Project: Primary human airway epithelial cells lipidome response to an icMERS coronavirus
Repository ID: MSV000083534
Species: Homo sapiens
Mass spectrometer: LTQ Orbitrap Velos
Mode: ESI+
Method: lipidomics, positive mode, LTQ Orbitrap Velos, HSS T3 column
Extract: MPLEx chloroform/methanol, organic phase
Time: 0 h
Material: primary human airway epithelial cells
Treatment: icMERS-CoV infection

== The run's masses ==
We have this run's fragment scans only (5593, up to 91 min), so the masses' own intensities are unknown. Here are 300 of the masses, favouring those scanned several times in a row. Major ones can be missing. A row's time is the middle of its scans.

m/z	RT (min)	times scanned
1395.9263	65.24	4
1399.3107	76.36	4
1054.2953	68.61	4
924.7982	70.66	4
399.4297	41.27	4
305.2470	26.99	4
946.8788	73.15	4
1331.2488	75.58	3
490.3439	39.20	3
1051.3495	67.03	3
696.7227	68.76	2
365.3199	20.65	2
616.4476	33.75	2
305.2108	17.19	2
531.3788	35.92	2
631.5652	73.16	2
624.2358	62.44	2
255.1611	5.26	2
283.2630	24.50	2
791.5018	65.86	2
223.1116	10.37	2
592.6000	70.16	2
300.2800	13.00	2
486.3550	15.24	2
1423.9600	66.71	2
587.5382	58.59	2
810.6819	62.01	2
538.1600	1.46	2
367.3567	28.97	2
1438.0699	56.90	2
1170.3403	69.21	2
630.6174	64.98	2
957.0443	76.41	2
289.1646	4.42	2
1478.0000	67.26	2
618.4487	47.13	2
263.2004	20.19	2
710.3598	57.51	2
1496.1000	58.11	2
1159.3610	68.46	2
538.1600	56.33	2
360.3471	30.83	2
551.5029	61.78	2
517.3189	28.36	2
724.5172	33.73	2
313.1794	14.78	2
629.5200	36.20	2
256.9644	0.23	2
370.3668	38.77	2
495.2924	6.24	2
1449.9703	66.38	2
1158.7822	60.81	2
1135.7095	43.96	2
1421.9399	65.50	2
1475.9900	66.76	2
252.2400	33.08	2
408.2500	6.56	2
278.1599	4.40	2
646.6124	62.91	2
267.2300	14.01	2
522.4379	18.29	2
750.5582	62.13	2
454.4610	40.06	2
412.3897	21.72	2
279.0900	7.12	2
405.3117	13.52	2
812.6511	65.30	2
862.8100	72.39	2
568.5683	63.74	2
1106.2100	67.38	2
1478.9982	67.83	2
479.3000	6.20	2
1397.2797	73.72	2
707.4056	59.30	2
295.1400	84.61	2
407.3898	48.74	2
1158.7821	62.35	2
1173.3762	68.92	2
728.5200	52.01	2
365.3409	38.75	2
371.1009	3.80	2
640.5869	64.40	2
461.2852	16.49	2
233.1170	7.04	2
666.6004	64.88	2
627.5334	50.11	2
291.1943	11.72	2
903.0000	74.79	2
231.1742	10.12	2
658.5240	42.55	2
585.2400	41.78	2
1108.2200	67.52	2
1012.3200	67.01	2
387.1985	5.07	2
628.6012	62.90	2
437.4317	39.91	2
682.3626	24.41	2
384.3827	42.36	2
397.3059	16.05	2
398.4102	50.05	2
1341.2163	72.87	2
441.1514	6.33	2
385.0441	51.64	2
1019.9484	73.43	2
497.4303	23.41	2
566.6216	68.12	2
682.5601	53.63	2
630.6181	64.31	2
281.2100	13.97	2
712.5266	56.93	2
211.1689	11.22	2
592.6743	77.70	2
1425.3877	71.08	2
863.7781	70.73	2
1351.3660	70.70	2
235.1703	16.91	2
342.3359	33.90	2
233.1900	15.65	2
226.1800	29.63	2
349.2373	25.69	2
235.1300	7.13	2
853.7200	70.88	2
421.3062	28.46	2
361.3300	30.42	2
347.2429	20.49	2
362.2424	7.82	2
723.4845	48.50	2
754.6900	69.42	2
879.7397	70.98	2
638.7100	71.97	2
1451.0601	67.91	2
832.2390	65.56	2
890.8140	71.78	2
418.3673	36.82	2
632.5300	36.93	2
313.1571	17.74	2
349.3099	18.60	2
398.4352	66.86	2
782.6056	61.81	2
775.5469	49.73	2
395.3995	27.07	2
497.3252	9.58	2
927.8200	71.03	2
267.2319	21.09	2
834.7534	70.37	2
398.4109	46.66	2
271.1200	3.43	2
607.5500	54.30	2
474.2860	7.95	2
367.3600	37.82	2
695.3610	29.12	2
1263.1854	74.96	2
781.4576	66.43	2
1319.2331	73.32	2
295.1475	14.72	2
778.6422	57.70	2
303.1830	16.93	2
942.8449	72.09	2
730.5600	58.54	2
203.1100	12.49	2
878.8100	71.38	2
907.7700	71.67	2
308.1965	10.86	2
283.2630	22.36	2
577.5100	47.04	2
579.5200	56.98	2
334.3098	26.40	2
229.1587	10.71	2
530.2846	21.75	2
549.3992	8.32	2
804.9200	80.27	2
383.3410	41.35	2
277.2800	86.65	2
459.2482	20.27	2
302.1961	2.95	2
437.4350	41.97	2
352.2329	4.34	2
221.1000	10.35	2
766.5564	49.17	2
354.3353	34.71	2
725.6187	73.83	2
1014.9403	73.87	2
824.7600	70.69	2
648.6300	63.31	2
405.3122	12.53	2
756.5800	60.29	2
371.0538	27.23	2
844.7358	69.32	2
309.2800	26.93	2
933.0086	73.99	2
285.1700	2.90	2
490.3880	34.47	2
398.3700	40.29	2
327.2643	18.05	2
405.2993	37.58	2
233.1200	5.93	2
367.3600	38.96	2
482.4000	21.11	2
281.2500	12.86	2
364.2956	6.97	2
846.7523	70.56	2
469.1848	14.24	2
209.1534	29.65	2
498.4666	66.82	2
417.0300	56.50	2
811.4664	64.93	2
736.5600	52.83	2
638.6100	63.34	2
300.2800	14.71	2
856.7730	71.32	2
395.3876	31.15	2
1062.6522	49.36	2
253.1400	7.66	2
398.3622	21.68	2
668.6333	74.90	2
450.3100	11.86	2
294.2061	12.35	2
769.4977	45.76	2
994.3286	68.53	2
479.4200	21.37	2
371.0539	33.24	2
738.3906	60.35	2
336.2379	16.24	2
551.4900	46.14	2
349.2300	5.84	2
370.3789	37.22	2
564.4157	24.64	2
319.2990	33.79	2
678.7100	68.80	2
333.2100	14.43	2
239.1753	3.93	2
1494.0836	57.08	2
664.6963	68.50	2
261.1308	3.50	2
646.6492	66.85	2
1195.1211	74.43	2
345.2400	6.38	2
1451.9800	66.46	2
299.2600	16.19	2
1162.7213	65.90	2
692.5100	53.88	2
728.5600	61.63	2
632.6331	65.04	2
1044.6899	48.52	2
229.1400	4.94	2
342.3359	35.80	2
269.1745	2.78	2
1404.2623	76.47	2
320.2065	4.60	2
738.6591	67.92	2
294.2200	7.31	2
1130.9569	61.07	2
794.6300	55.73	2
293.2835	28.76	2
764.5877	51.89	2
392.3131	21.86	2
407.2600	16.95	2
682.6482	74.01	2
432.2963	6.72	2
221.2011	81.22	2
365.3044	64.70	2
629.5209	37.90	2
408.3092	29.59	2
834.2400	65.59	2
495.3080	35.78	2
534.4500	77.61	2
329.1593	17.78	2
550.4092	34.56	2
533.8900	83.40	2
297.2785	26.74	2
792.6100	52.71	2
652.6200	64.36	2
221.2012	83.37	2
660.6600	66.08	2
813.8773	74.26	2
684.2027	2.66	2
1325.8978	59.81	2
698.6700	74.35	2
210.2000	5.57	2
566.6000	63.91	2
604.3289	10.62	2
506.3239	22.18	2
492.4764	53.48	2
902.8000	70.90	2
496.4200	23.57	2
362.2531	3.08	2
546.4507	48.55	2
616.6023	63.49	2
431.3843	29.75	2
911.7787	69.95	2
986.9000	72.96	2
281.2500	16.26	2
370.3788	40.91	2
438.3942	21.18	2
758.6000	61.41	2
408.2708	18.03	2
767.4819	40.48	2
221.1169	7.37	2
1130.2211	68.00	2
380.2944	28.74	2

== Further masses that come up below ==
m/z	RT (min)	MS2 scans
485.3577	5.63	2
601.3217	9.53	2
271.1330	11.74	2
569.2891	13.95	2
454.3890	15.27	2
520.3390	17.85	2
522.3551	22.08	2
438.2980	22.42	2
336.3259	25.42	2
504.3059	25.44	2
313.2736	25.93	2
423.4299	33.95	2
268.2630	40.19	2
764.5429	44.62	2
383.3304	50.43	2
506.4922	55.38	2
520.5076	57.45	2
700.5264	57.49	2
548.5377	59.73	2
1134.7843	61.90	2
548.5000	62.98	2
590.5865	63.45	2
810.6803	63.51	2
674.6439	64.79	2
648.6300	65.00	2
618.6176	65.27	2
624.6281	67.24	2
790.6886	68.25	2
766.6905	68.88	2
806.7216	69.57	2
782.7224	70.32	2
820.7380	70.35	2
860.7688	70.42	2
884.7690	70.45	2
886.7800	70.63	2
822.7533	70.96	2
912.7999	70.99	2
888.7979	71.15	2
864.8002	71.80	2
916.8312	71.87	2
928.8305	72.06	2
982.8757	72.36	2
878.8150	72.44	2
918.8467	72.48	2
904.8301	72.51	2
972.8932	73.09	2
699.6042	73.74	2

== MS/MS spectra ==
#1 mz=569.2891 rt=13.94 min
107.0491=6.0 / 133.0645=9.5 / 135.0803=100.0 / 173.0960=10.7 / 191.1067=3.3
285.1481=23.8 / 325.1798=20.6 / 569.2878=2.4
Tentatively CC(C)(c1ccc(O)cc1)c1ccc(OCC(O)COc2ccc(C(C)(C)c3ccc(OCC4CO4)cc3)cc2)cc1 or a related isomer (C36H40O6, [M+H]+). Confidence 0.51. Likely class: Benzene and substituted derivatives.
Fragment ions: 107.0491 C7H7O+; 133.0645 C9H9O+; 135.0803 C9H11O+; 173.0960 C12H13O+; 285.1481 C18H21O3+; 325.1798 C21H25O3+; 569.2878 precursor

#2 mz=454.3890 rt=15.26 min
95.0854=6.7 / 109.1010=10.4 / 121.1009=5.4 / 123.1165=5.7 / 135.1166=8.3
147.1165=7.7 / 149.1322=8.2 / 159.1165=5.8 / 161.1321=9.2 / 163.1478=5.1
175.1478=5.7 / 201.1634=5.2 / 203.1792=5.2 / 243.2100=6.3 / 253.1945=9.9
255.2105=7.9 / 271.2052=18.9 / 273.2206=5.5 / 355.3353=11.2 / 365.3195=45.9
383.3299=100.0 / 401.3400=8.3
Tentatively 5beta-cholestane-3alpha,7alpha,12alpha,26-tetrol, CC(CO)CCCC(C)C1CCC2C3C(O)CC4CC(O)CCC4(C)C3CC(O)C12C or a related isomer (C27H48O4, [M+NH4]+). This scan alone may not settle the call. Confidence 0.67.
Ranked candidates for C27H48O4 [M+NH4]+: 0.28 5beta-cholestane-3alpha,7alpha,12alpha,26-tetrol, CC(CO)CCCC(C)C1CCC2C3C(O)CC4CC(O)CCC4(C)C3CC(O)C12C; 0.03 Cholestane-3,7,12,25-tetrol, CC(CCCC(C)(C)O)C1CCC2C3C(O)CC4CC(O)CCC4(C)C3CC(O)C12C; 0.69 other
Fragment ions: 95.0854 C7H11+; 109.1010 C8H13+; 121.1009 C9H13+; 123.1165 C9H15+; 135.1166 C10H15+; 147.1165 C11H15+; 149.1322 C11H17+; 159.1165 C12H15+; 161.1321 C12H17+; 163.1478 C12H19+; 175.1478 C13H19+; 201.1634 C15H21+; 203.1792 C15H23+; 243.2100 C18H27+; 355.3353 C26H43+; 365.3195 C27H41+; 383.3299 C27H43O+; 401.3400 C27H45O2+ loss of 2 H2O + NH3

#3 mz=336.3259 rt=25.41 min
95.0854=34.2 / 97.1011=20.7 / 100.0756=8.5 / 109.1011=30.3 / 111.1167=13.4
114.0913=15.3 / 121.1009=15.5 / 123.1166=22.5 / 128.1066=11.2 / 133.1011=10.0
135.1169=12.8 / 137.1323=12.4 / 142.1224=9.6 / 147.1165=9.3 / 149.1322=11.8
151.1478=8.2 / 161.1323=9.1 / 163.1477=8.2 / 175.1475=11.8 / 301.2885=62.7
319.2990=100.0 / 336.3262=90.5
Tentatively the lipid FA 22:2 amide (C22H41NO, [M+H]+). Confidence 0.80.
Fragment ions: 95.0854 C7H11+; 97.1011 C7H13+; 100.0756 C5H10NO+; 109.1011 C8H13+; 111.1167 C8H15+; 114.0913 C6H12NO+; 121.1009 C9H13+; 123.1166 C9H15+; 128.1066 C7H14NO+; 133.1011 C10H13+; 135.1169 C10H15+; 137.1323 C10H17+ loss of C12H25NO; 142.1224 C8H16NO+ loss of C14H26; 147.1165 C11H15+; 149.1322 C11H17+ loss of C11H25NO; 151.1478 C11H19+ loss of C11H23NO; 161.1323 C12H17+; 163.1477 C12H19+ loss of C10H23NO; 175.1475 C13H19+; 301.2885 C22H37+ loss of H2O + NH3; 319.2990 C22H39O+ loss of NH3; 336.3262 precursor

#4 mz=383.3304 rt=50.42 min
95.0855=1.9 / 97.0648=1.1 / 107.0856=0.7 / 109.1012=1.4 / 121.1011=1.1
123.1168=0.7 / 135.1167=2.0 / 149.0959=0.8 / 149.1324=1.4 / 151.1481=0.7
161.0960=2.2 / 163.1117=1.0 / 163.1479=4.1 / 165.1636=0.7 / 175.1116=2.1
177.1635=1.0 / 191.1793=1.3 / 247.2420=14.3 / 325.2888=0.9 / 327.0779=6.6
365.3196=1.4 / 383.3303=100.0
[M+H]+ of C27H42O; best candidate, uncertain: CC(C)CCCC(C)C1CCC2C3=CC=C4CC(=O)CCC4(C)C3CCC21C. Confidence 0.62. Likely class: Steroids and steroid derivatives.
Ranked candidates for C27H42O [M+H]+: 0.62 CC(C)CCCC(C)C1CCC2C3=CC=C4CC(=O)CCC4(C)C3CCC21C; 0.10 3,5-cholestadien-7-one, CC(C)CCCC(C)C1CCC2C3C(=O)C=C4C=CCCC4(C)C3CCC12C; 0.28 other
Fragment ions: 95.0855 C7H11+; 97.0648 C6H9O+; 107.0856 C8H11+; 109.1012 C8H13+; 121.1011 C9H13+; 123.1168 C9H15+; 135.1167 C10H15+; 149.0959 C10H13O+; 149.1324 C11H17+; 151.1481 C11H19+; 161.0960 C11H13O+; 163.1117 C11H15O+; 163.1479 C12H19+; 165.1636 C12H21+; 175.1116 C12H15O+; 177.1635 C13H21+; 191.1793 C14H23+ loss of C13H20O; 247.2420 C18H31+ loss of C9H12O; 325.2888 C24H37+ loss of C3H6O; 365.3196 C27H41+ loss of H2O; 383.3303 precursor

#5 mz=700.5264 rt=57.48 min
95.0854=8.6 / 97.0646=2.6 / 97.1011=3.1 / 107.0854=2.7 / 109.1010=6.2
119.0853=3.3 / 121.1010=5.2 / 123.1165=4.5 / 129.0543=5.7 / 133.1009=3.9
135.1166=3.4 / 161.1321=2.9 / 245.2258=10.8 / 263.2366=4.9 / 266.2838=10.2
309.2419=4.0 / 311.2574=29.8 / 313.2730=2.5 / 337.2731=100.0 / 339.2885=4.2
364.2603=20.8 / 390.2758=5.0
[M+H]+ of PE O-34:3, C39H74NO7P; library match, given at the level the spectrum supports. (ether phosphatidylethanolamine).
Fragment ions: 95.0854 C7H11+; 97.1011 C7H13+; 107.0854 C8H11+; 109.1010 C8H13+; 119.0853 C9H11+; 121.1010 C9H13+; 123.1165 C9H15+; 133.1009 C10H13+; 135.1166 C10H15+; 161.1321 C12H17+; 245.2258 C18H29+; 263.2366 C18H31O+; 266.2838 C18H36N+; 311.2574 C19H35O3+; 313.2730 C19H37O3+; 337.2731 C21H37O3+; 339.2885 C21H39O3+; 364.2603 C18H39NO4P+

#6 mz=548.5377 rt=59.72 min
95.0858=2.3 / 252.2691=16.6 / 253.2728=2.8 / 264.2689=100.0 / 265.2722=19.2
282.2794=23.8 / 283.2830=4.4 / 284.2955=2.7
The fragments point to ceramide: Cer 18:1;O2/18:0, C36H71NO3, [M+H-H2O]+. Double-bond positions are not determined.
Fragment ions: 252.2691 C17H34N+; 264.2689 C18H34N+; 282.2794 C18H36NO+

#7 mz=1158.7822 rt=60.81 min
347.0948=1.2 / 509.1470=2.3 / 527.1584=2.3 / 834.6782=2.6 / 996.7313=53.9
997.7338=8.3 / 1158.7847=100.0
Tentatively CCCCCCCCCCCCCC=CC(O)C(COC1OC(CO)C(O)C(OC2OC(CO)C(O)C(O)C2O)C1OC1OC(CO)C(O)C(O)C1O)NC(=O)CCCCCCCCCCCCCCCCCCCCCCC or a related isomer (C60H113NO18, [M+Na]+). Confidence 0.52. Likely class: Sphingolipids.
Ranked candidates for C60H113NO18 [M+Na]+: 0.17 CCCCCCCCCCCCCC=CC(O)C(COC1OC(CO)C(O)C(OC2OC(CO)C(O)C(O)C2O)C1OC1OC(CO)C(O)C(O)C1O)NC(=O)CCCCCCCCCCCCCCCCCCCCCCC; 0.09 CCCCCCCCCCCCCC=CC(O)C(COC1OC(COC2OC(CO)C(OC3OC(CO)C(O)C(O)C3O)C(O)C2O)C(O)C(O)C1O)NC(=O)CCCCCCCCCCCCCCCCCCCCCCC; 0.07 CCCCCCCCCCCCCC=CC(O)C(COC1OC(CO)C(OC2OC(CO)C(OC3OC(CO)C(O)C(O)C3O)C(O)C2O)C(O)C1O)NC(=O)CCCCCCCCCCCCCCCCCCCCCCC; 0.05 iGb3Cer d18:1/24:0, CCCCCCCCCCCCCC=CC(O)C(COC1OC(CO)C(OC2OC(CO)C(O)C(OC3OC(CO)C(O)C(O)C3O)C2O)C(O)C1O)NC(=O)CCCCCCCCCCCCCCCCCCCCCCC; 0.62 other
Fragment ions: 509.1470 C18H30NaO15+; 834.6782 C48H93NNaO8+; 996.7313 C54H103NNaO13+ loss of C6H10O5; 1158.7847 precursor

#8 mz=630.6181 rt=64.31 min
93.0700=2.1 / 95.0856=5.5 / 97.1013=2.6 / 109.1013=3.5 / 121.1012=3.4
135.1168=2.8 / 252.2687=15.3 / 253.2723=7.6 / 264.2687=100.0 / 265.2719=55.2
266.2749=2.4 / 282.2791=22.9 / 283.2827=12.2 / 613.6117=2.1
[M+H-H2O]+ of Cer 18:1;O2/24:1, C42H81NO3 (rule-based lipid annotation).
Fragment ions: 95.0856 C7H11+; 252.2687 C17H34N+; 264.2687 C18H34N+; 282.2791 C18H36NO+

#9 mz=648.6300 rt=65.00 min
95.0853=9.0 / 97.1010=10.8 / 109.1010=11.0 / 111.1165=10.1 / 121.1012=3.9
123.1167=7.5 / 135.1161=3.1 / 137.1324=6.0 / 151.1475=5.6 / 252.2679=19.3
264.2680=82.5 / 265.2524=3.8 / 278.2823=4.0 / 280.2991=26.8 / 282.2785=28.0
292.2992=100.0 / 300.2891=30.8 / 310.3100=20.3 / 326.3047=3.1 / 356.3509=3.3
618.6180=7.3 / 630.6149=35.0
[M+H]+ of Cer 42:2;O2, C42H81NO3 (rule-based lipid annotation).
Fragment ions: 95.0853 C7H11+; 97.1010 C7H13+; 109.1010 C8H13+; 111.1165 C8H15+; 123.1167 C9H15+; 137.1324 C10H17+; 151.1475 C11H19+; 252.2679 C17H34N+; 264.2680 C18H34N+; 280.2991 C19H38N+; 282.2785 C18H36NO+; 292.2992 C20H38N+; 300.2891 C18H38NO2+; 310.3100 C20H40NO+; 618.6180 C41H80NO2+ loss of CH2O; 630.6149 C42H80NO2+ loss of H2O

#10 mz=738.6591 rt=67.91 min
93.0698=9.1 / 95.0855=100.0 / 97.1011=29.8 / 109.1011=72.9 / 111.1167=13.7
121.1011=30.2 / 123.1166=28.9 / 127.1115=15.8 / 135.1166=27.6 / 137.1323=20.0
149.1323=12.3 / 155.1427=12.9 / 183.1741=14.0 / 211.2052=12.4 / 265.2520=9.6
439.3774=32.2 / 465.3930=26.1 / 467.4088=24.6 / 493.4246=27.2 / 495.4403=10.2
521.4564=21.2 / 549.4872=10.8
[M+NH4]+ of TG 42:1, C45H84O6 (rule-based lipid annotation).
Fragment ions: 93.0698 C7H9+; 95.0855 C7H11+; 97.1011 C7H13+; 109.1011 C8H13+; 111.1167 C8H15+; 121.1011 C9H13+; 123.1166 C9H15+; 127.1115 C8H15O+; 135.1166 C10H15+; 137.1323 C10H17+; 149.1323 C11H17+; 155.1427 C10H19O+; 183.1741 C12H23O+; 211.2052 C14H27O+; 265.2520 C18H33O+; 439.3774 C27H51O4+; 465.3930 C29H53O4+; 467.4088 C29H55O4+; 493.4246 C31H57O4+; 495.4403 C31H59O4+; 521.4564 C33H61O4+; 549.4872 C35H65O4+ loss of C10H23NO2

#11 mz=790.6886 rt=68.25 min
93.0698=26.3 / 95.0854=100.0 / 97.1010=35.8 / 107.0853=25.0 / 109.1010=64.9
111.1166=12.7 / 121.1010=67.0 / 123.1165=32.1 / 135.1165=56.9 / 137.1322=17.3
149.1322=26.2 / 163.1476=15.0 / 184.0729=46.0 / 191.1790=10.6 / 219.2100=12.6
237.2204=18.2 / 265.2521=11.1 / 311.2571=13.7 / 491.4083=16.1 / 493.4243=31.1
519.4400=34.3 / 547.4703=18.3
[M+NH4]+ of TG 46:3, C49H88O6 (rule-based lipid annotation). Only the total of carbons and double bonds is known.
Fragment ions: 93.0698 C7H9+; 95.0854 C7H11+; 97.1010 C7H13+; 107.0853 C8H11+; 109.1010 C8H13+; 111.1166 C8H15+; 121.1010 C9H13+; 123.1165 C9H15+; 135.1165 C10H15+; 137.1322 C10H17+; 149.1322 C11H17+; 163.1476 C12H19+; 191.1790 C14H23+; 219.2100 C16H27+; 237.2204 C16H29O+; 265.2521 C18H33O+; 311.2571 C19H35O3+; 491.4083 C31H55O4+; 493.4243 C31H57O4+; 519.4400 C33H59O4+; 547.4703 C35H63O4+

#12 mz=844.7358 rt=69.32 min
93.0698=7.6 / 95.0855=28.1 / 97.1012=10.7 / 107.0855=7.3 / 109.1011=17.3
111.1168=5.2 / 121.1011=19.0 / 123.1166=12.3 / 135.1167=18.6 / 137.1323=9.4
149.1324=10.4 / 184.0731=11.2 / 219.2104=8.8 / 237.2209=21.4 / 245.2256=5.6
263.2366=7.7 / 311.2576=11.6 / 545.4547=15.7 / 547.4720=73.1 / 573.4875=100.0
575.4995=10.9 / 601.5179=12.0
triacylglycerol; TG 50:4; C53H94O6; [M+NH4]+. Only the total of carbons and double bonds is known.
Fragment ions: 93.0698 C7H9+; 95.0855 C7H11+; 97.1012 C7H13+; 107.0855 C8H11+; 109.1011 C8H13+; 111.1168 C8H15+; 121.1011 C9H13+; 123.1166 C9H15+; 135.1167 C10H15+; 137.1323 C10H17+; 149.1324 C11H17+; 219.2104 C16H27+; 237.2209 C16H29O+; 245.2256 C18H29+; 263.2366 C18H31O+; 311.2576 C19H35O3+; 545.4547 C35H61O4+; 547.4720 C35H63O4+; 573.4875 C37H65O4+; 601.5179 C39H69O4+

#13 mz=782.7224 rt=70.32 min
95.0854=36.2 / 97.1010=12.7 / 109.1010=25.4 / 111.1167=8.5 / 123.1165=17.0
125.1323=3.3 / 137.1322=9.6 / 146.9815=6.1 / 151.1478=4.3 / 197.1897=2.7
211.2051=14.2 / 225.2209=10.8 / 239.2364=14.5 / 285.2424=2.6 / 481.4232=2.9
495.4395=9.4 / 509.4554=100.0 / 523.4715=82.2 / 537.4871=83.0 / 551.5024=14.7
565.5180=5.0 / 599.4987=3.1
Lipid: TG 45:0 (C48H92O6, [M+NH4]+).
Fragment ions: 95.0854 C7H11+; 97.1010 C7H13+; 109.1010 C8H13+; 111.1167 C8H15+; 123.1165 C9H15+; 137.1322 C10H17+; 151.1478 C11H19+; 211.2051 C14H27O+; 225.2209 C15H29O+; 239.2364 C16H31O+; 495.4395 C31H59O4+; 509.4554 C32H61O4+; 523.4715 C33H63O4+; 537.4871 C34H65O4+; 551.5024 C35H67O4+; 565.5180 C36H69O4+

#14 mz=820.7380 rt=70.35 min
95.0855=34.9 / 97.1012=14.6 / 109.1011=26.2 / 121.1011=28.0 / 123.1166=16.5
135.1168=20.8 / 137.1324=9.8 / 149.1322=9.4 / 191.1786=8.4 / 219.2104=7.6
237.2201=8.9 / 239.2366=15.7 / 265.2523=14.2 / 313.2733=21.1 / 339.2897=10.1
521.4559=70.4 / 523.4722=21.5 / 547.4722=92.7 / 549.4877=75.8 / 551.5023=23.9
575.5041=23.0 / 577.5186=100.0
Level 3: TG 48:2 | C51H94O6 | [M+NH4]+.
Fragment ions: 95.0855 C7H11+; 97.1012 C7H13+; 109.1011 C8H13+; 121.1011 C9H13+; 123.1166 C9H15+; 135.1168 C10H15+; 137.1324 C10H17+; 149.1322 C11H17+; 191.1786 C14H23+; 219.2104 C16H27+; 237.2201 C16H29O+; 239.2366 C16H31O+; 265.2523 C18H33O+; 313.2733 C19H37O3+; 339.2897 C21H39O3+; 521.4559 C33H61O4+; 523.4722 C33H63O4+; 547.4722 C35H63O4+; 549.4877 C35H65O4+; 551.5023 C35H67O4+; 575.5041 C37H67O4+; 577.5186 C37H69O4+

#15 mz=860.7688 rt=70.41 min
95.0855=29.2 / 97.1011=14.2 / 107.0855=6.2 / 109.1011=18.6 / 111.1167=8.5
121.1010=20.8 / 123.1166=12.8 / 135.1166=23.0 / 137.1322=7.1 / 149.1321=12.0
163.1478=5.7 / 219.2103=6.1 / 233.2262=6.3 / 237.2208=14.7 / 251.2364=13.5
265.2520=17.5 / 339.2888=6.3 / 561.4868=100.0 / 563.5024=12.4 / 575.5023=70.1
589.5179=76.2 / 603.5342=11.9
Lipid: TG 51:3 (C54H98O6, [M+NH4]+). Sum composition; the individual chains are not resolved.
Fragment ions: 95.0855 C7H11+; 97.1011 C7H13+; 107.0855 C8H11+; 109.1011 C8H13+; 111.1167 C8H15+; 121.1010 C9H13+; 123.1166 C9H15+; 135.1166 C10H15+; 137.1322 C10H17+; 149.1321 C11H17+; 163.1478 C12H19+; 219.2103 C16H27+; 233.2262 C17H29+; 237.2208 C16H29O+; 251.2364 C17H31O+; 265.2520 C18H33O+; 339.2888 C21H39O3+; 561.4868 C36H65O4+; 563.5024 C36H67O4+; 575.5023 C37H67O4+; 589.5179 C38H69O4+; 603.5342 C39H71O4+

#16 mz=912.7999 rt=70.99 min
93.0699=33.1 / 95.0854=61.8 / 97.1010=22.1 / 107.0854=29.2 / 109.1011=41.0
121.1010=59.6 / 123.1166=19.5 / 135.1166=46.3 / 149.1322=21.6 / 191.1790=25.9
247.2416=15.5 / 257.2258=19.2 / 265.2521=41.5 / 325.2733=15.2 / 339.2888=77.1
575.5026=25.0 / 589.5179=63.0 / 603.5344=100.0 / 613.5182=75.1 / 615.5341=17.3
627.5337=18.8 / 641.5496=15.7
Level 3: TG 55:5 | C58H102O6 | [M+NH4]+. Sum composition; the individual chains are not resolved.
Fragment ions: 93.0699 C7H9+; 95.0854 C7H11+; 97.1010 C7H13+; 107.0854 C8H11+; 109.1011 C8H13+; 121.1010 C9H13+; 123.1166 C9H15+; 135.1166 C10H15+; 149.1322 C11H17+; 191.1790 C14H23+; 247.2416 C18H31+; 257.2258 C19H29+; 265.2521 C18H33O+; 325.2733 C20H37O3+; 339.2888 C21H39O3+; 575.5026 C37H67O4+; 589.5179 C38H69O4+; 603.5344 C39H71O4+; 613.5182 C40H69O4+; 615.5341 C40H71O4+; 627.5337 C41H71O4+; 641.5496 C42H73O4+

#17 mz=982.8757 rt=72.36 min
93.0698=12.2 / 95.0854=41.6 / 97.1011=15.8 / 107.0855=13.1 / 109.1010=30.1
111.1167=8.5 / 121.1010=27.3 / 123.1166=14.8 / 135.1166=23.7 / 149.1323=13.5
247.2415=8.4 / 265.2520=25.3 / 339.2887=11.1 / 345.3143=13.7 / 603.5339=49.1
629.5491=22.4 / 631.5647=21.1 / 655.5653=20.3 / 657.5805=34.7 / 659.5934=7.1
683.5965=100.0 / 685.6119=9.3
triacylglycerol; TG 60:5; C63H112O6; [M+NH4]+. Sum composition; the individual chains are not resolved.
Fragment ions: 93.0698 C7H9+; 95.0854 C7H11+; 97.1011 C7H13+; 107.0855 C8H11+; 109.1010 C8H13+; 111.1167 C8H15+; 121.1010 C9H13+; 123.1166 C9H15+; 135.1166 C10H15+; 149.1323 C11H17+; 247.2415 C18H31+; 265.2520 C18H33O+; 339.2887 C21H39O3+; 345.3143 C24H41O+; 603.5339 C39H71O4+; 629.5491 C41H73O4+; 631.5647 C41H75O4+; 655.5653 C43H75O4+; 657.5805 C43H77O4+; 659.5934 C43H79O4+; 683.5965 C45H79O4+; 685.6119 C45H81O4+

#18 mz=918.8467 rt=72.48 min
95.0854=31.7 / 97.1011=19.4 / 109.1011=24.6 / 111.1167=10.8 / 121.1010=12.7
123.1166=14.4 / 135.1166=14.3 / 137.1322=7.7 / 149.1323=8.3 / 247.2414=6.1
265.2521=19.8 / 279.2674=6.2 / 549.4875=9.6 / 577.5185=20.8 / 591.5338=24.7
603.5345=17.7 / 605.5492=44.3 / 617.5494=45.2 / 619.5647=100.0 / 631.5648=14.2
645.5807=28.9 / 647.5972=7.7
triacylglycerol; TG 55:2; C58H108O6; [M+NH4]+. Only the total of carbons and double bonds is known.
Fragment ions: 95.0854 C7H11+; 97.1011 C7H13+; 109.1011 C8H13+; 111.1167 C8H15+; 121.1010 C9H13+; 123.1166 C9H15+; 135.1166 C10H15+; 137.1322 C10H17+; 149.1323 C11H17+; 247.2414 C18H31+; 265.2521 C18H33O+; 279.2674 C19H35O+; 549.4875 C35H65O4+; 577.5185 C37H69O4+; 591.5338 C38H71O4+; 603.5345 C39H71O4+; 605.5492 C39H73O4+; 617.5494 C40H73O4+; 619.5647 C40H75O4+; 631.5648 C41H75O4+; 645.5807 C42H77O4+; 647.5972 C42H79O4+

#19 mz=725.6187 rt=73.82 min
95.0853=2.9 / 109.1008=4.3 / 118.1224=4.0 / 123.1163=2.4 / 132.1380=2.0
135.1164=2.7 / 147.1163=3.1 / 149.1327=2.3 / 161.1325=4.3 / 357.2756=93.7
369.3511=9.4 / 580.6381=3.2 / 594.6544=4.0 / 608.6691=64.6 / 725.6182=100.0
Tentatively the lipid CE 22:3 (C49H82O2, [M+Na]+). Confidence 0.63.
Fragment ions: 109.1008 C8H13+; 161.1325 C12H17+; 357.2756 C22H38NaO2+; 369.3511 C27H45+; 725.6182 precursor

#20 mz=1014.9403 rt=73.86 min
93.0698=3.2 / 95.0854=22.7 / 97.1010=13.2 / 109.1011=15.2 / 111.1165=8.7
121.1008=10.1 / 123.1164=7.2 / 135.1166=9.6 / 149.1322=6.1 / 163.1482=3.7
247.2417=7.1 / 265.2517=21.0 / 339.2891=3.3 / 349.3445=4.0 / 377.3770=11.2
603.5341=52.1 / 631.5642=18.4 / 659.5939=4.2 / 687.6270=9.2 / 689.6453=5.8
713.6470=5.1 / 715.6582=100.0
triacylglycerol; TG 62:3; C65H120O6; [M+NH4]+.
Fragment ions: 95.0854 C7H11+; 97.1010 C7H13+; 109.1011 C8H13+; 111.1165 C8H15+; 121.1008 C9H13+; 123.1164 C9H15+; 135.1166 C10H15+; 149.1322 C11H17+; 247.2417 C18H31+; 265.2517 C18H33O+; 349.3445 C24H45O+; 377.3770 C26H49O+; 603.5341 C39H71O4+; 631.5642 C41H75O4+; 659.5939 C43H79O4+; 687.6270 C45H83O4+; 689.6453 C45H85O4+; 715.6582 C47H87O4+

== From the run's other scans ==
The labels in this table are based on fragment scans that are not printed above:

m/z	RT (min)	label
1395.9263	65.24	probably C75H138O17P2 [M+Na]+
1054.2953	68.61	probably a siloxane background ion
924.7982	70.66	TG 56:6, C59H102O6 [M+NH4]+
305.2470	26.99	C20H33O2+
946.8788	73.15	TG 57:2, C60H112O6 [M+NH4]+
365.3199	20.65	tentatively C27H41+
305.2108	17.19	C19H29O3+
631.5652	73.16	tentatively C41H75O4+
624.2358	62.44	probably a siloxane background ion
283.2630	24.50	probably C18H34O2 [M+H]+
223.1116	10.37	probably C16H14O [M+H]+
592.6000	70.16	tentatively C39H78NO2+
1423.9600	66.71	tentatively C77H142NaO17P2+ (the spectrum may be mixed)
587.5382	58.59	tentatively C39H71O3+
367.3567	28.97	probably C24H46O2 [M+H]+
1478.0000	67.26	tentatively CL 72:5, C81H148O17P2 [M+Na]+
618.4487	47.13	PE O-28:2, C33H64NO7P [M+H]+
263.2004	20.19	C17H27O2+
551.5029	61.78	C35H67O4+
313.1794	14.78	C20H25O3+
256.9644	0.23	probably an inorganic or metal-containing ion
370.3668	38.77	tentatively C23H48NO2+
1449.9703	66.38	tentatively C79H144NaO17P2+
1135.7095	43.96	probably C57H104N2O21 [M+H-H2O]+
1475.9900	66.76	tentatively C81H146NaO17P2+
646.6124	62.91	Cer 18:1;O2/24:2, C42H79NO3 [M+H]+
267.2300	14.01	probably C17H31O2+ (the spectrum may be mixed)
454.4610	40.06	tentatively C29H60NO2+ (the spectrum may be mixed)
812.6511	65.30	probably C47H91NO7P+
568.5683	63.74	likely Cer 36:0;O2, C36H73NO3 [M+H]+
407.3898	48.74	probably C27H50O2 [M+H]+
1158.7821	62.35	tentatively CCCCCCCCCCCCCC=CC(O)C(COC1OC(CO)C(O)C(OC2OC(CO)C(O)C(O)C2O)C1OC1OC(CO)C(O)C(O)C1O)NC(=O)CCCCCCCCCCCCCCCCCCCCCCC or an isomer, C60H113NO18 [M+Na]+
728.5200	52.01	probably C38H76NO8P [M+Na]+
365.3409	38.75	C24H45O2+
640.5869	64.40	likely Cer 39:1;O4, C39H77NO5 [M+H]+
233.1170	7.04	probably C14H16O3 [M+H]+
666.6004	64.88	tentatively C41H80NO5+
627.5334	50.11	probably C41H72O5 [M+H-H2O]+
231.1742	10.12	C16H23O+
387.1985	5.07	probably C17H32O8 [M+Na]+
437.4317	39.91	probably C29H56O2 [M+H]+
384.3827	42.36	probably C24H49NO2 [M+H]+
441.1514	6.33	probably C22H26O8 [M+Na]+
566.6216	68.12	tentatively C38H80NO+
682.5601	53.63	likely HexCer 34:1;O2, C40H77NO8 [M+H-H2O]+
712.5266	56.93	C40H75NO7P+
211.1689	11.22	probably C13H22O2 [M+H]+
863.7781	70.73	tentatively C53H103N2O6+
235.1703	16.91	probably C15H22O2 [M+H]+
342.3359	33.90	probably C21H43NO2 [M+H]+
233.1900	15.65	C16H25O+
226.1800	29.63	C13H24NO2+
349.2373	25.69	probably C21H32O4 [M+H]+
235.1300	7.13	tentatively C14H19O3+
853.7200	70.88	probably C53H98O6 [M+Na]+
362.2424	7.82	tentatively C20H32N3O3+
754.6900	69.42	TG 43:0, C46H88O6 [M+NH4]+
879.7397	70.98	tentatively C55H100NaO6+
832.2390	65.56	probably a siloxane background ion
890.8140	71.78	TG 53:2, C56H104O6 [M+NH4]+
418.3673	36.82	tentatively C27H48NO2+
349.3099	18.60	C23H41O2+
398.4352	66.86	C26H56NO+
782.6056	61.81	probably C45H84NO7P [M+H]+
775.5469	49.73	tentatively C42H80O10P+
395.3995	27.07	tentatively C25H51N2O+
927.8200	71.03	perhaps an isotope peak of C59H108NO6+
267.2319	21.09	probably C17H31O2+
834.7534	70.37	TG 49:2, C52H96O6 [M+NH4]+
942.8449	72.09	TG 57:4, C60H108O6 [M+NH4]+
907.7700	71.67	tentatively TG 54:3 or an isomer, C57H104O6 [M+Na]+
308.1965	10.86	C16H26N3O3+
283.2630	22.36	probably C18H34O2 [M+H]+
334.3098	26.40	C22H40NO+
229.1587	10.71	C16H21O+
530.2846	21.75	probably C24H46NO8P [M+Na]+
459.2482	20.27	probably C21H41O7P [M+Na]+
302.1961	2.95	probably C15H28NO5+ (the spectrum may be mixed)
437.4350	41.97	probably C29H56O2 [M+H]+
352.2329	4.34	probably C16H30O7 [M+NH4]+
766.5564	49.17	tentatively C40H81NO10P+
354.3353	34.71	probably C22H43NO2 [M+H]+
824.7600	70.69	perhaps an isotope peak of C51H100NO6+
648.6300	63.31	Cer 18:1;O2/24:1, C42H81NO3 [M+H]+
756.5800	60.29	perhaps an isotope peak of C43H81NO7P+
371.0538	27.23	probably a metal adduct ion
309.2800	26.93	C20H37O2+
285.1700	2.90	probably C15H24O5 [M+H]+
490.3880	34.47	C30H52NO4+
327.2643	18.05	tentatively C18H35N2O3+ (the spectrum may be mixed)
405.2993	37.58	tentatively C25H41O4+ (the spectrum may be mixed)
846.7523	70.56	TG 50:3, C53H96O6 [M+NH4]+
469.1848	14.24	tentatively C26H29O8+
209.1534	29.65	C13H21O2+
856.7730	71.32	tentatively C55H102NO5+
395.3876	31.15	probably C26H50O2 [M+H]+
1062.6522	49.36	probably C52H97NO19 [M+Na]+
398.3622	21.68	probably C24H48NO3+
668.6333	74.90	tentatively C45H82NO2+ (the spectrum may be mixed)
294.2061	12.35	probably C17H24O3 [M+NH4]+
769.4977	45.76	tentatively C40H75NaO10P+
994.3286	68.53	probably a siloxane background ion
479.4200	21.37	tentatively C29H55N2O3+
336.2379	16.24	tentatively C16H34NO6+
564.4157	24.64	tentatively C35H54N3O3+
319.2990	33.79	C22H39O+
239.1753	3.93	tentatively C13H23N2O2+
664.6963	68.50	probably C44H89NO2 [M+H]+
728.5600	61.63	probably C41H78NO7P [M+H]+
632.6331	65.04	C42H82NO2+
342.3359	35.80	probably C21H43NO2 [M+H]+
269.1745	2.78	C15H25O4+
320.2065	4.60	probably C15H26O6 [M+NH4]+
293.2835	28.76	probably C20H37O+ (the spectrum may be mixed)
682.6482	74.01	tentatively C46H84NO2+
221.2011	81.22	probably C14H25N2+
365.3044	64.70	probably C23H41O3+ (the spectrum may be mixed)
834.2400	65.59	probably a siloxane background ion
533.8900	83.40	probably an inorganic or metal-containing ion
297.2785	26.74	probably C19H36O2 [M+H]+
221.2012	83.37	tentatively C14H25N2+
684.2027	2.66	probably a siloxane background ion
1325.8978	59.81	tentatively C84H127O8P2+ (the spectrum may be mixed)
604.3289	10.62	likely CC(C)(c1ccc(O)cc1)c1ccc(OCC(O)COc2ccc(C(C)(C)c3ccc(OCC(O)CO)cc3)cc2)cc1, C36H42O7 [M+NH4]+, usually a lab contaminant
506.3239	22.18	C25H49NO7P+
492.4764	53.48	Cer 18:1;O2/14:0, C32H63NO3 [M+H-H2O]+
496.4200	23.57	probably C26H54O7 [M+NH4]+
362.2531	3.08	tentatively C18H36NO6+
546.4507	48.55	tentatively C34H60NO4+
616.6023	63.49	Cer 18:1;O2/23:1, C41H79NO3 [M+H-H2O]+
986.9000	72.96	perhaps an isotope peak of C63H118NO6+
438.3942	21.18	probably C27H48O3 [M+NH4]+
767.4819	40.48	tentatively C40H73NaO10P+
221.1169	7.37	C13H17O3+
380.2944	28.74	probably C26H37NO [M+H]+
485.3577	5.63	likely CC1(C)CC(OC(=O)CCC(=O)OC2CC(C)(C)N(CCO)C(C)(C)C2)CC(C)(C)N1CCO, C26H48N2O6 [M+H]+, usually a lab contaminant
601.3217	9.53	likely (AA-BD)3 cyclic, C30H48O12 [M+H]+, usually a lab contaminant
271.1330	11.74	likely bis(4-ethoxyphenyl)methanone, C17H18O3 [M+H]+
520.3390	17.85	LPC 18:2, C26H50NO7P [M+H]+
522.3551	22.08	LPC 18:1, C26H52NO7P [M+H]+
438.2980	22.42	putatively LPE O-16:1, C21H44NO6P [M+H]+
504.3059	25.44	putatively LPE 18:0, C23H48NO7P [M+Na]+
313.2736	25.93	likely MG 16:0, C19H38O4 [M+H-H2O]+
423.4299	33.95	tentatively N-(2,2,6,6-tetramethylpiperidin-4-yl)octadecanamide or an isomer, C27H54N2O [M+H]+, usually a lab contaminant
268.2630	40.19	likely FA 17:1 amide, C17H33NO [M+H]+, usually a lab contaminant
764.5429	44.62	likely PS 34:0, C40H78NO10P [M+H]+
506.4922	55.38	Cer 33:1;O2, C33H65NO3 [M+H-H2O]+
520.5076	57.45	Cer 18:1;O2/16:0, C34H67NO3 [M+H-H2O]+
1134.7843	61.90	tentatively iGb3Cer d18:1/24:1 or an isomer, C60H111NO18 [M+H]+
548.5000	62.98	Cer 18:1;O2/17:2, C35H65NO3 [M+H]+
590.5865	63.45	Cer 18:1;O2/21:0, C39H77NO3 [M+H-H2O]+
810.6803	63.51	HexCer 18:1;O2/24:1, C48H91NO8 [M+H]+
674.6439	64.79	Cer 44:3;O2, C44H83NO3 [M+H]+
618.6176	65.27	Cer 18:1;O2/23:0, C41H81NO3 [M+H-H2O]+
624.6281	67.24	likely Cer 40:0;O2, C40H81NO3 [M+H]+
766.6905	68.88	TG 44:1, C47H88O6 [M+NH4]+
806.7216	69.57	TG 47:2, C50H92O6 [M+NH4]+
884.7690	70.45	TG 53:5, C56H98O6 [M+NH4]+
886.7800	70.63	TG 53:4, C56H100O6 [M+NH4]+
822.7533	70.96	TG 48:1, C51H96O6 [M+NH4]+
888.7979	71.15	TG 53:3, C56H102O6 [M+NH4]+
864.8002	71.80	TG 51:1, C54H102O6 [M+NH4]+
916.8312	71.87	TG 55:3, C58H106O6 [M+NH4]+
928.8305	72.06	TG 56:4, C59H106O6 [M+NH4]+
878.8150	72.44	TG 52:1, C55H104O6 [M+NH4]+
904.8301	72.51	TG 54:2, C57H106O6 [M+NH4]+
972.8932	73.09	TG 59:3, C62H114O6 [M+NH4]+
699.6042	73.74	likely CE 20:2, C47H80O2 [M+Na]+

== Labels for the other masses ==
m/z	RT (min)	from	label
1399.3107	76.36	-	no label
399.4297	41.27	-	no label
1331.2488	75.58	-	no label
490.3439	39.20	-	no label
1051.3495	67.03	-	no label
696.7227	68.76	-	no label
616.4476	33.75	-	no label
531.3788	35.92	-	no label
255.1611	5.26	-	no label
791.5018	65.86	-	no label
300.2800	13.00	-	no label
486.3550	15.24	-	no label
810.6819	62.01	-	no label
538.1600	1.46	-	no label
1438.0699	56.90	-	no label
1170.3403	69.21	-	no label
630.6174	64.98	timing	probably [M+H-H2O]+ of the molecule that gives 648.6300 (Cer 42:2;O2)
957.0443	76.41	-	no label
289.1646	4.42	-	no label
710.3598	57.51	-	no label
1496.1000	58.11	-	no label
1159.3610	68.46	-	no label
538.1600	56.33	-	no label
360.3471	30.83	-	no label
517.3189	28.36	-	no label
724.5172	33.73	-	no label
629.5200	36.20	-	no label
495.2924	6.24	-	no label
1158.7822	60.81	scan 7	tentatively CCCCCCCCCCCCCC=CC(O)C(COC1OC(CO)C(O)C(OC2OC(CO)C(O)C(O)C2O)C1OC1OC(CO)C(O)C(O)C1O)NC(=O)CCCCCCCCCCCCCCCCCCCCCCC or an isomer, C60H113NO18 [M+Na]+
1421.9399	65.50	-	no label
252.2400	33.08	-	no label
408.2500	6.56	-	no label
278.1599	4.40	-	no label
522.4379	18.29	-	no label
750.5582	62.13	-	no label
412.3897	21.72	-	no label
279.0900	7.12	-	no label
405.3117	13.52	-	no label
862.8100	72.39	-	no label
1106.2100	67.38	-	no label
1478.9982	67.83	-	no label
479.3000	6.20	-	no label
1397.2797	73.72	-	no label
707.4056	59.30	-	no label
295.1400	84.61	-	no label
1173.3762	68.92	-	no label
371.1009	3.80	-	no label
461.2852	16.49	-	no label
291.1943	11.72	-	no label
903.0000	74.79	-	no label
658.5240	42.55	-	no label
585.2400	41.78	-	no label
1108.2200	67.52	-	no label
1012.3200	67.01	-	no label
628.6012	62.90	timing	probably [M+H-H2O]+ of the molecule that gives 646.6124 (Cer 18:1;O2/24:2)
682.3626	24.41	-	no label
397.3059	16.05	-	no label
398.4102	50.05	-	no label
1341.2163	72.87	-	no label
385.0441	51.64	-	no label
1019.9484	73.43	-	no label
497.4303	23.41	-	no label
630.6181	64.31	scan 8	Cer 18:1;O2/24:1, C42H81NO3 [M+H-H2O]+
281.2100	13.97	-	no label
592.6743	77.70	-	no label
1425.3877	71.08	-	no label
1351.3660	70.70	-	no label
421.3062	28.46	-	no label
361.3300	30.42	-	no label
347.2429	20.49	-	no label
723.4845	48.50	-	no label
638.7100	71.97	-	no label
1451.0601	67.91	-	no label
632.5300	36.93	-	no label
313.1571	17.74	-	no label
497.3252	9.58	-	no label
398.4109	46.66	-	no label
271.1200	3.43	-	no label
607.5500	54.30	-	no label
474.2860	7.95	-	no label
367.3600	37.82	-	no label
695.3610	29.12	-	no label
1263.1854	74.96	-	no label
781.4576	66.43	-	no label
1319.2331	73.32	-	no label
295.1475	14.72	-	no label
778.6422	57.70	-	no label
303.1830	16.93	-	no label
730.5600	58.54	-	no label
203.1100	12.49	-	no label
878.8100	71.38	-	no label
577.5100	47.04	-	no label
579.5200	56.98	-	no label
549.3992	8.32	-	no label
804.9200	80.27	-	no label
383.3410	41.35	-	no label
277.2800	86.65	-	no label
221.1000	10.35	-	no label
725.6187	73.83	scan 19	tentatively CE 22:3, C49H82O2 [M+Na]+
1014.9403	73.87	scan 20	TG 62:3, C65H120O6 [M+NH4]+
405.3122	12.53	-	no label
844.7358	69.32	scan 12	TG 50:4, C53H94O6 [M+NH4]+
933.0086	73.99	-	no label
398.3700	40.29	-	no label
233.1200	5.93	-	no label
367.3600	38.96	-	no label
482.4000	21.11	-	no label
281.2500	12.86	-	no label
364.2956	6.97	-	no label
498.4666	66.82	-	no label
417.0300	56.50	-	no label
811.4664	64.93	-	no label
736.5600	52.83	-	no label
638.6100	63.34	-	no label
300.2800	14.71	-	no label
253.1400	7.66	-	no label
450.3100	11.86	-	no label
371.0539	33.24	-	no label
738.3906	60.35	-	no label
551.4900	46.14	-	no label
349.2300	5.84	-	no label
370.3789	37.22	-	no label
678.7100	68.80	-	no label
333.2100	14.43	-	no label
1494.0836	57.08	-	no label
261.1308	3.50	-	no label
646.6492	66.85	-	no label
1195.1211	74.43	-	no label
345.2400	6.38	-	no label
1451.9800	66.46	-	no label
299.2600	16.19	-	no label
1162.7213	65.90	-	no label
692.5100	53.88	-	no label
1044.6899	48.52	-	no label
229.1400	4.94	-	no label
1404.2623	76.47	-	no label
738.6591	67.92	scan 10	TG 42:1, C45H84O6 [M+NH4]+
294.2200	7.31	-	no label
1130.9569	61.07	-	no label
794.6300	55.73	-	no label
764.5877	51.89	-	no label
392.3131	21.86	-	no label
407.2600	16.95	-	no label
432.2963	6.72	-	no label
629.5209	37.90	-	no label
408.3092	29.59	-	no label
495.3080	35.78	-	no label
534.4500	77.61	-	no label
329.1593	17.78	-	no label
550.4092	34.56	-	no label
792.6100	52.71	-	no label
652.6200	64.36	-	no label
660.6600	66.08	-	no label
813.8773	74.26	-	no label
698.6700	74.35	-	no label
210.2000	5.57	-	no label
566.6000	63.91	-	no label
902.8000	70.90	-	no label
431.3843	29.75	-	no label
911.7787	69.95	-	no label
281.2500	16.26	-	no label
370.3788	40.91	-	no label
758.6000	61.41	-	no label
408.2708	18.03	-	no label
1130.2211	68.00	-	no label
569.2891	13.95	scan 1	tentatively CC(C)(c1ccc(O)cc1)c1ccc(OCC(O)COc2ccc(C(C)(C)c3ccc(OCC4CO4)cc3)cc2)cc1 or an isomer, C36H40O6 [M+H]+, usually a lab contaminant
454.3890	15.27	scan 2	tentatively 5beta-cholestane-3alpha,7alpha,12alpha,26-tetrol or an isomer, C27H48O4 [M+NH4]+
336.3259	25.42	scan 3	tentatively FA 22:2 amide, C22H41NO [M+H]+, usually a lab contaminant
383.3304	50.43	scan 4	tentatively CC(C)CCCC(C)C1CCC2C3=CC=C4CC(=O)CCC4(C)C3CCC21C, C27H42O [M+H]+
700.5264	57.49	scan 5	putatively PE O-34:3, C39H74NO7P [M+H]+
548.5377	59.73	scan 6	Cer 18:1;O2/18:0, C36H71NO3 [M+H-H2O]+
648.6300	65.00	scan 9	Cer 42:2;O2, C42H81NO3 [M+H]+
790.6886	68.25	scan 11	TG 46:3, C49H88O6 [M+NH4]+
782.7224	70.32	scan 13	TG 45:0, C48H92O6 [M+NH4]+
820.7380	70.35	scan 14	TG 48:2, C51H94O6 [M+NH4]+
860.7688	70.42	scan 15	TG 51:3, C54H98O6 [M+NH4]+
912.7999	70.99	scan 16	TG 55:5, C58H102O6 [M+NH4]+
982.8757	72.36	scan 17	TG 60:5, C63H112O6 [M+NH4]+
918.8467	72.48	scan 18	TG 55:2, C58H108O6 [M+NH4]+

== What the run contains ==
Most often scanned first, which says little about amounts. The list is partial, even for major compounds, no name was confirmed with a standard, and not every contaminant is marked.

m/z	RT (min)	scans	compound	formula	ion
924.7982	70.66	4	TG 56:6	C59H102O6	[M+NH4]+
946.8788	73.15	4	TG 57:2	C60H112O6	[M+NH4]+
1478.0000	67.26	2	tentatively CL 72:5	C81H148O17P2	[M+Na]+
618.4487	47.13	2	PE O-28:2	C33H64NO7P	[M+H]+
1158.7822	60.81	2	tentatively CCCCCCCCCCCCCC=CC(O)C(COC1OC(CO)C(O)C(OC2OC(CO)C(O)C(O)C2O)C1OC1OC(CO)C(O)C(O)C1O)NC(=O)CCCCCCCCCCCCCCCCCCCCCCC or an isomer	C60H113NO18	[M+Na]+
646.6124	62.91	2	Cer 18:1;O2/24:2	C42H79NO3	[M+H]+
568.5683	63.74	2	likely Cer 36:0;O2	C36H73NO3	[M+H]+
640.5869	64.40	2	likely Cer 39:1;O4	C39H77NO5	[M+H]+
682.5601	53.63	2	likely HexCer 34:1;O2	C40H77NO8	[M+H-H2O]+
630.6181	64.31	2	Cer 18:1;O2/24:1	C42H81NO3	[M+H-H2O]+
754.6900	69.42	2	TG 43:0	C46H88O6	[M+NH4]+
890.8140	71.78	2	TG 53:2	C56H104O6	[M+NH4]+
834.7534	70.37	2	TG 49:2	C52H96O6	[M+NH4]+
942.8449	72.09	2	TG 57:4	C60H108O6	[M+NH4]+
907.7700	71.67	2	tentatively TG 54:3 or an isomer	C57H104O6	[M+Na]+
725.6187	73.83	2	tentatively CE 22:3	C49H82O2	[M+Na]+
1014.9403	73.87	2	TG 62:3	C65H120O6	[M+NH4]+
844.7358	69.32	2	TG 50:4	C53H94O6	[M+NH4]+
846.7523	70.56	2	TG 50:3	C53H96O6	[M+NH4]+
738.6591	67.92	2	TG 42:1	C45H84O6	[M+NH4]+
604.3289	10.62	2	likely CC(C)(c1ccc(O)cc1)c1ccc(OCC(O)COc2ccc(C(C)(C)c3ccc(OCC(O)CO)cc3)cc2)cc1, usually a lab contaminant	C36H42O7	[M+NH4]+
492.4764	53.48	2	Cer 18:1;O2/14:0	C32H63NO3	[M+H-H2O]+
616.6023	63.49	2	Cer 18:1;O2/23:1	C41H79NO3	[M+H-H2O]+
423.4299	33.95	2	tentatively N-(2,2,6,6-tetramethylpiperidin-4-yl)octadecanamide or an isomer, usually a lab contaminant	C27H54N2O	[M+H]+
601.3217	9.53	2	likely (AA-BD)3 cyclic, usually a lab contaminant	C30H48O12	[M+H]+
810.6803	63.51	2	HexCer 18:1;O2/24:1	C48H91NO8	[M+H]+
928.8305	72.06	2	TG 56:4	C59H106O6	[M+NH4]+
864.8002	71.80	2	TG 51:1	C54H102O6	[M+NH4]+
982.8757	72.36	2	TG 60:5	C63H112O6	[M+NH4]+
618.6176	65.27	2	Cer 18:1;O2/23:0	C41H81NO3	[M+H-H2O]+
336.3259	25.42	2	tentatively FA 22:2 amide, usually a lab contaminant	C22H41NO	[M+H]+
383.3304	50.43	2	tentatively CC(C)CCCC(C)C1CCC2C3=CC=C4CC(=O)CCC4(C)C3CCC21C	C27H42O	[M+H]+
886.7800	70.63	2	TG 53:4	C56H100O6	[M+NH4]+
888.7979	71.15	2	TG 53:3	C56H102O6	[M+NH4]+
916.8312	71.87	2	TG 55:3	C58H106O6	[M+NH4]+
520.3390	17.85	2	LPC 18:2	C26H50NO7P	[M+H]+
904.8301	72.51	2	TG 54:2	C57H106O6	[M+NH4]+
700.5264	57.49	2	putatively PE O-34:3	C39H74NO7P	[M+H]+
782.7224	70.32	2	TG 45:0	C48H92O6	[M+NH4]+
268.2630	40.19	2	likely FA 17:1 amide, usually a lab contaminant	C17H33NO	[M+H]+
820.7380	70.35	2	TG 48:2	C51H94O6	[M+NH4]+
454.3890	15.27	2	tentatively 5beta-cholestane-3alpha,7alpha,12alpha,26-tetrol or an isomer	C27H48O4	[M+NH4]+
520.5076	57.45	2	Cer 18:1;O2/16:0	C34H67NO3	[M+H-H2O]+
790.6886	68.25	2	TG 46:3	C49H88O6	[M+NH4]+
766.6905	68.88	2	TG 44:1	C47H88O6	[M+NH4]+
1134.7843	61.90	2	tentatively iGb3Cer d18:1/24:1 or an isomer	C60H111NO18	[M+H]+
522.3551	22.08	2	LPC 18:1	C26H52NO7P	[M+H]+
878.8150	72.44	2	TG 52:1	C55H104O6	[M+NH4]+
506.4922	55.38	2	Cer 33:1;O2	C33H65NO3	[M+H-H2O]+
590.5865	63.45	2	Cer 18:1;O2/21:0	C39H77NO3	[M+H-H2O]+
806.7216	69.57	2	TG 47:2	C50H92O6	[M+NH4]+
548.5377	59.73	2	Cer 18:1;O2/18:0	C36H71NO3	[M+H-H2O]+
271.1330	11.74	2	likely bis(4-ethoxyphenyl)methanone	C17H18O3	[M+H]+
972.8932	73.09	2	TG 59:3	C62H114O6	[M+NH4]+
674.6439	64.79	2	Cer 44:3;O2	C44H83NO3	[M+H]+
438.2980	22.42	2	putatively LPE O-16:1	C21H44NO6P	[M+H]+
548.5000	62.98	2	Cer 18:1;O2/17:2	C35H65NO3	[M+H]+
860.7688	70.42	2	TG 51:3	C54H98O6	[M+NH4]+
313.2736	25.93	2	likely MG 16:0	C19H38O4	[M+H-H2O]+
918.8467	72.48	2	TG 55:2	C58H108O6	[M+NH4]+
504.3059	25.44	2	putatively LPE 18:0	C23H48NO7P	[M+Na]+
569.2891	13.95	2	tentatively CC(C)(c1ccc(O)cc1)c1ccc(OCC(O)COc2ccc(C(C)(C)c3ccc(OCC4CO4)cc3)cc2)cc1 or an isomer, usually a lab contaminant	C36H40O6	[M+H]+
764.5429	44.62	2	likely PS 34:0	C40H78NO10P	[M+H]+
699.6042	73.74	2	likely CE 20:2	C47H80O2	[M+Na]+
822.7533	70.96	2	TG 48:1	C51H96O6	[M+NH4]+
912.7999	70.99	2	TG 55:5	C58H102O6	[M+NH4]+
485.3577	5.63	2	likely CC1(C)CC(OC(=O)CCC(=O)OC2CC(C)(C)N(CCO)C(C)(C)C2)CC(C)(C)N1CCO, usually a lab contaminant	C26H48N2O6	[M+H]+
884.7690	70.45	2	TG 53:5	C56H98O6	[M+NH4]+
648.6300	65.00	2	Cer 42:2;O2	C42H81NO3	[M+H]+
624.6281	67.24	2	likely Cer 40:0;O2	C40H81NO3	[M+H]+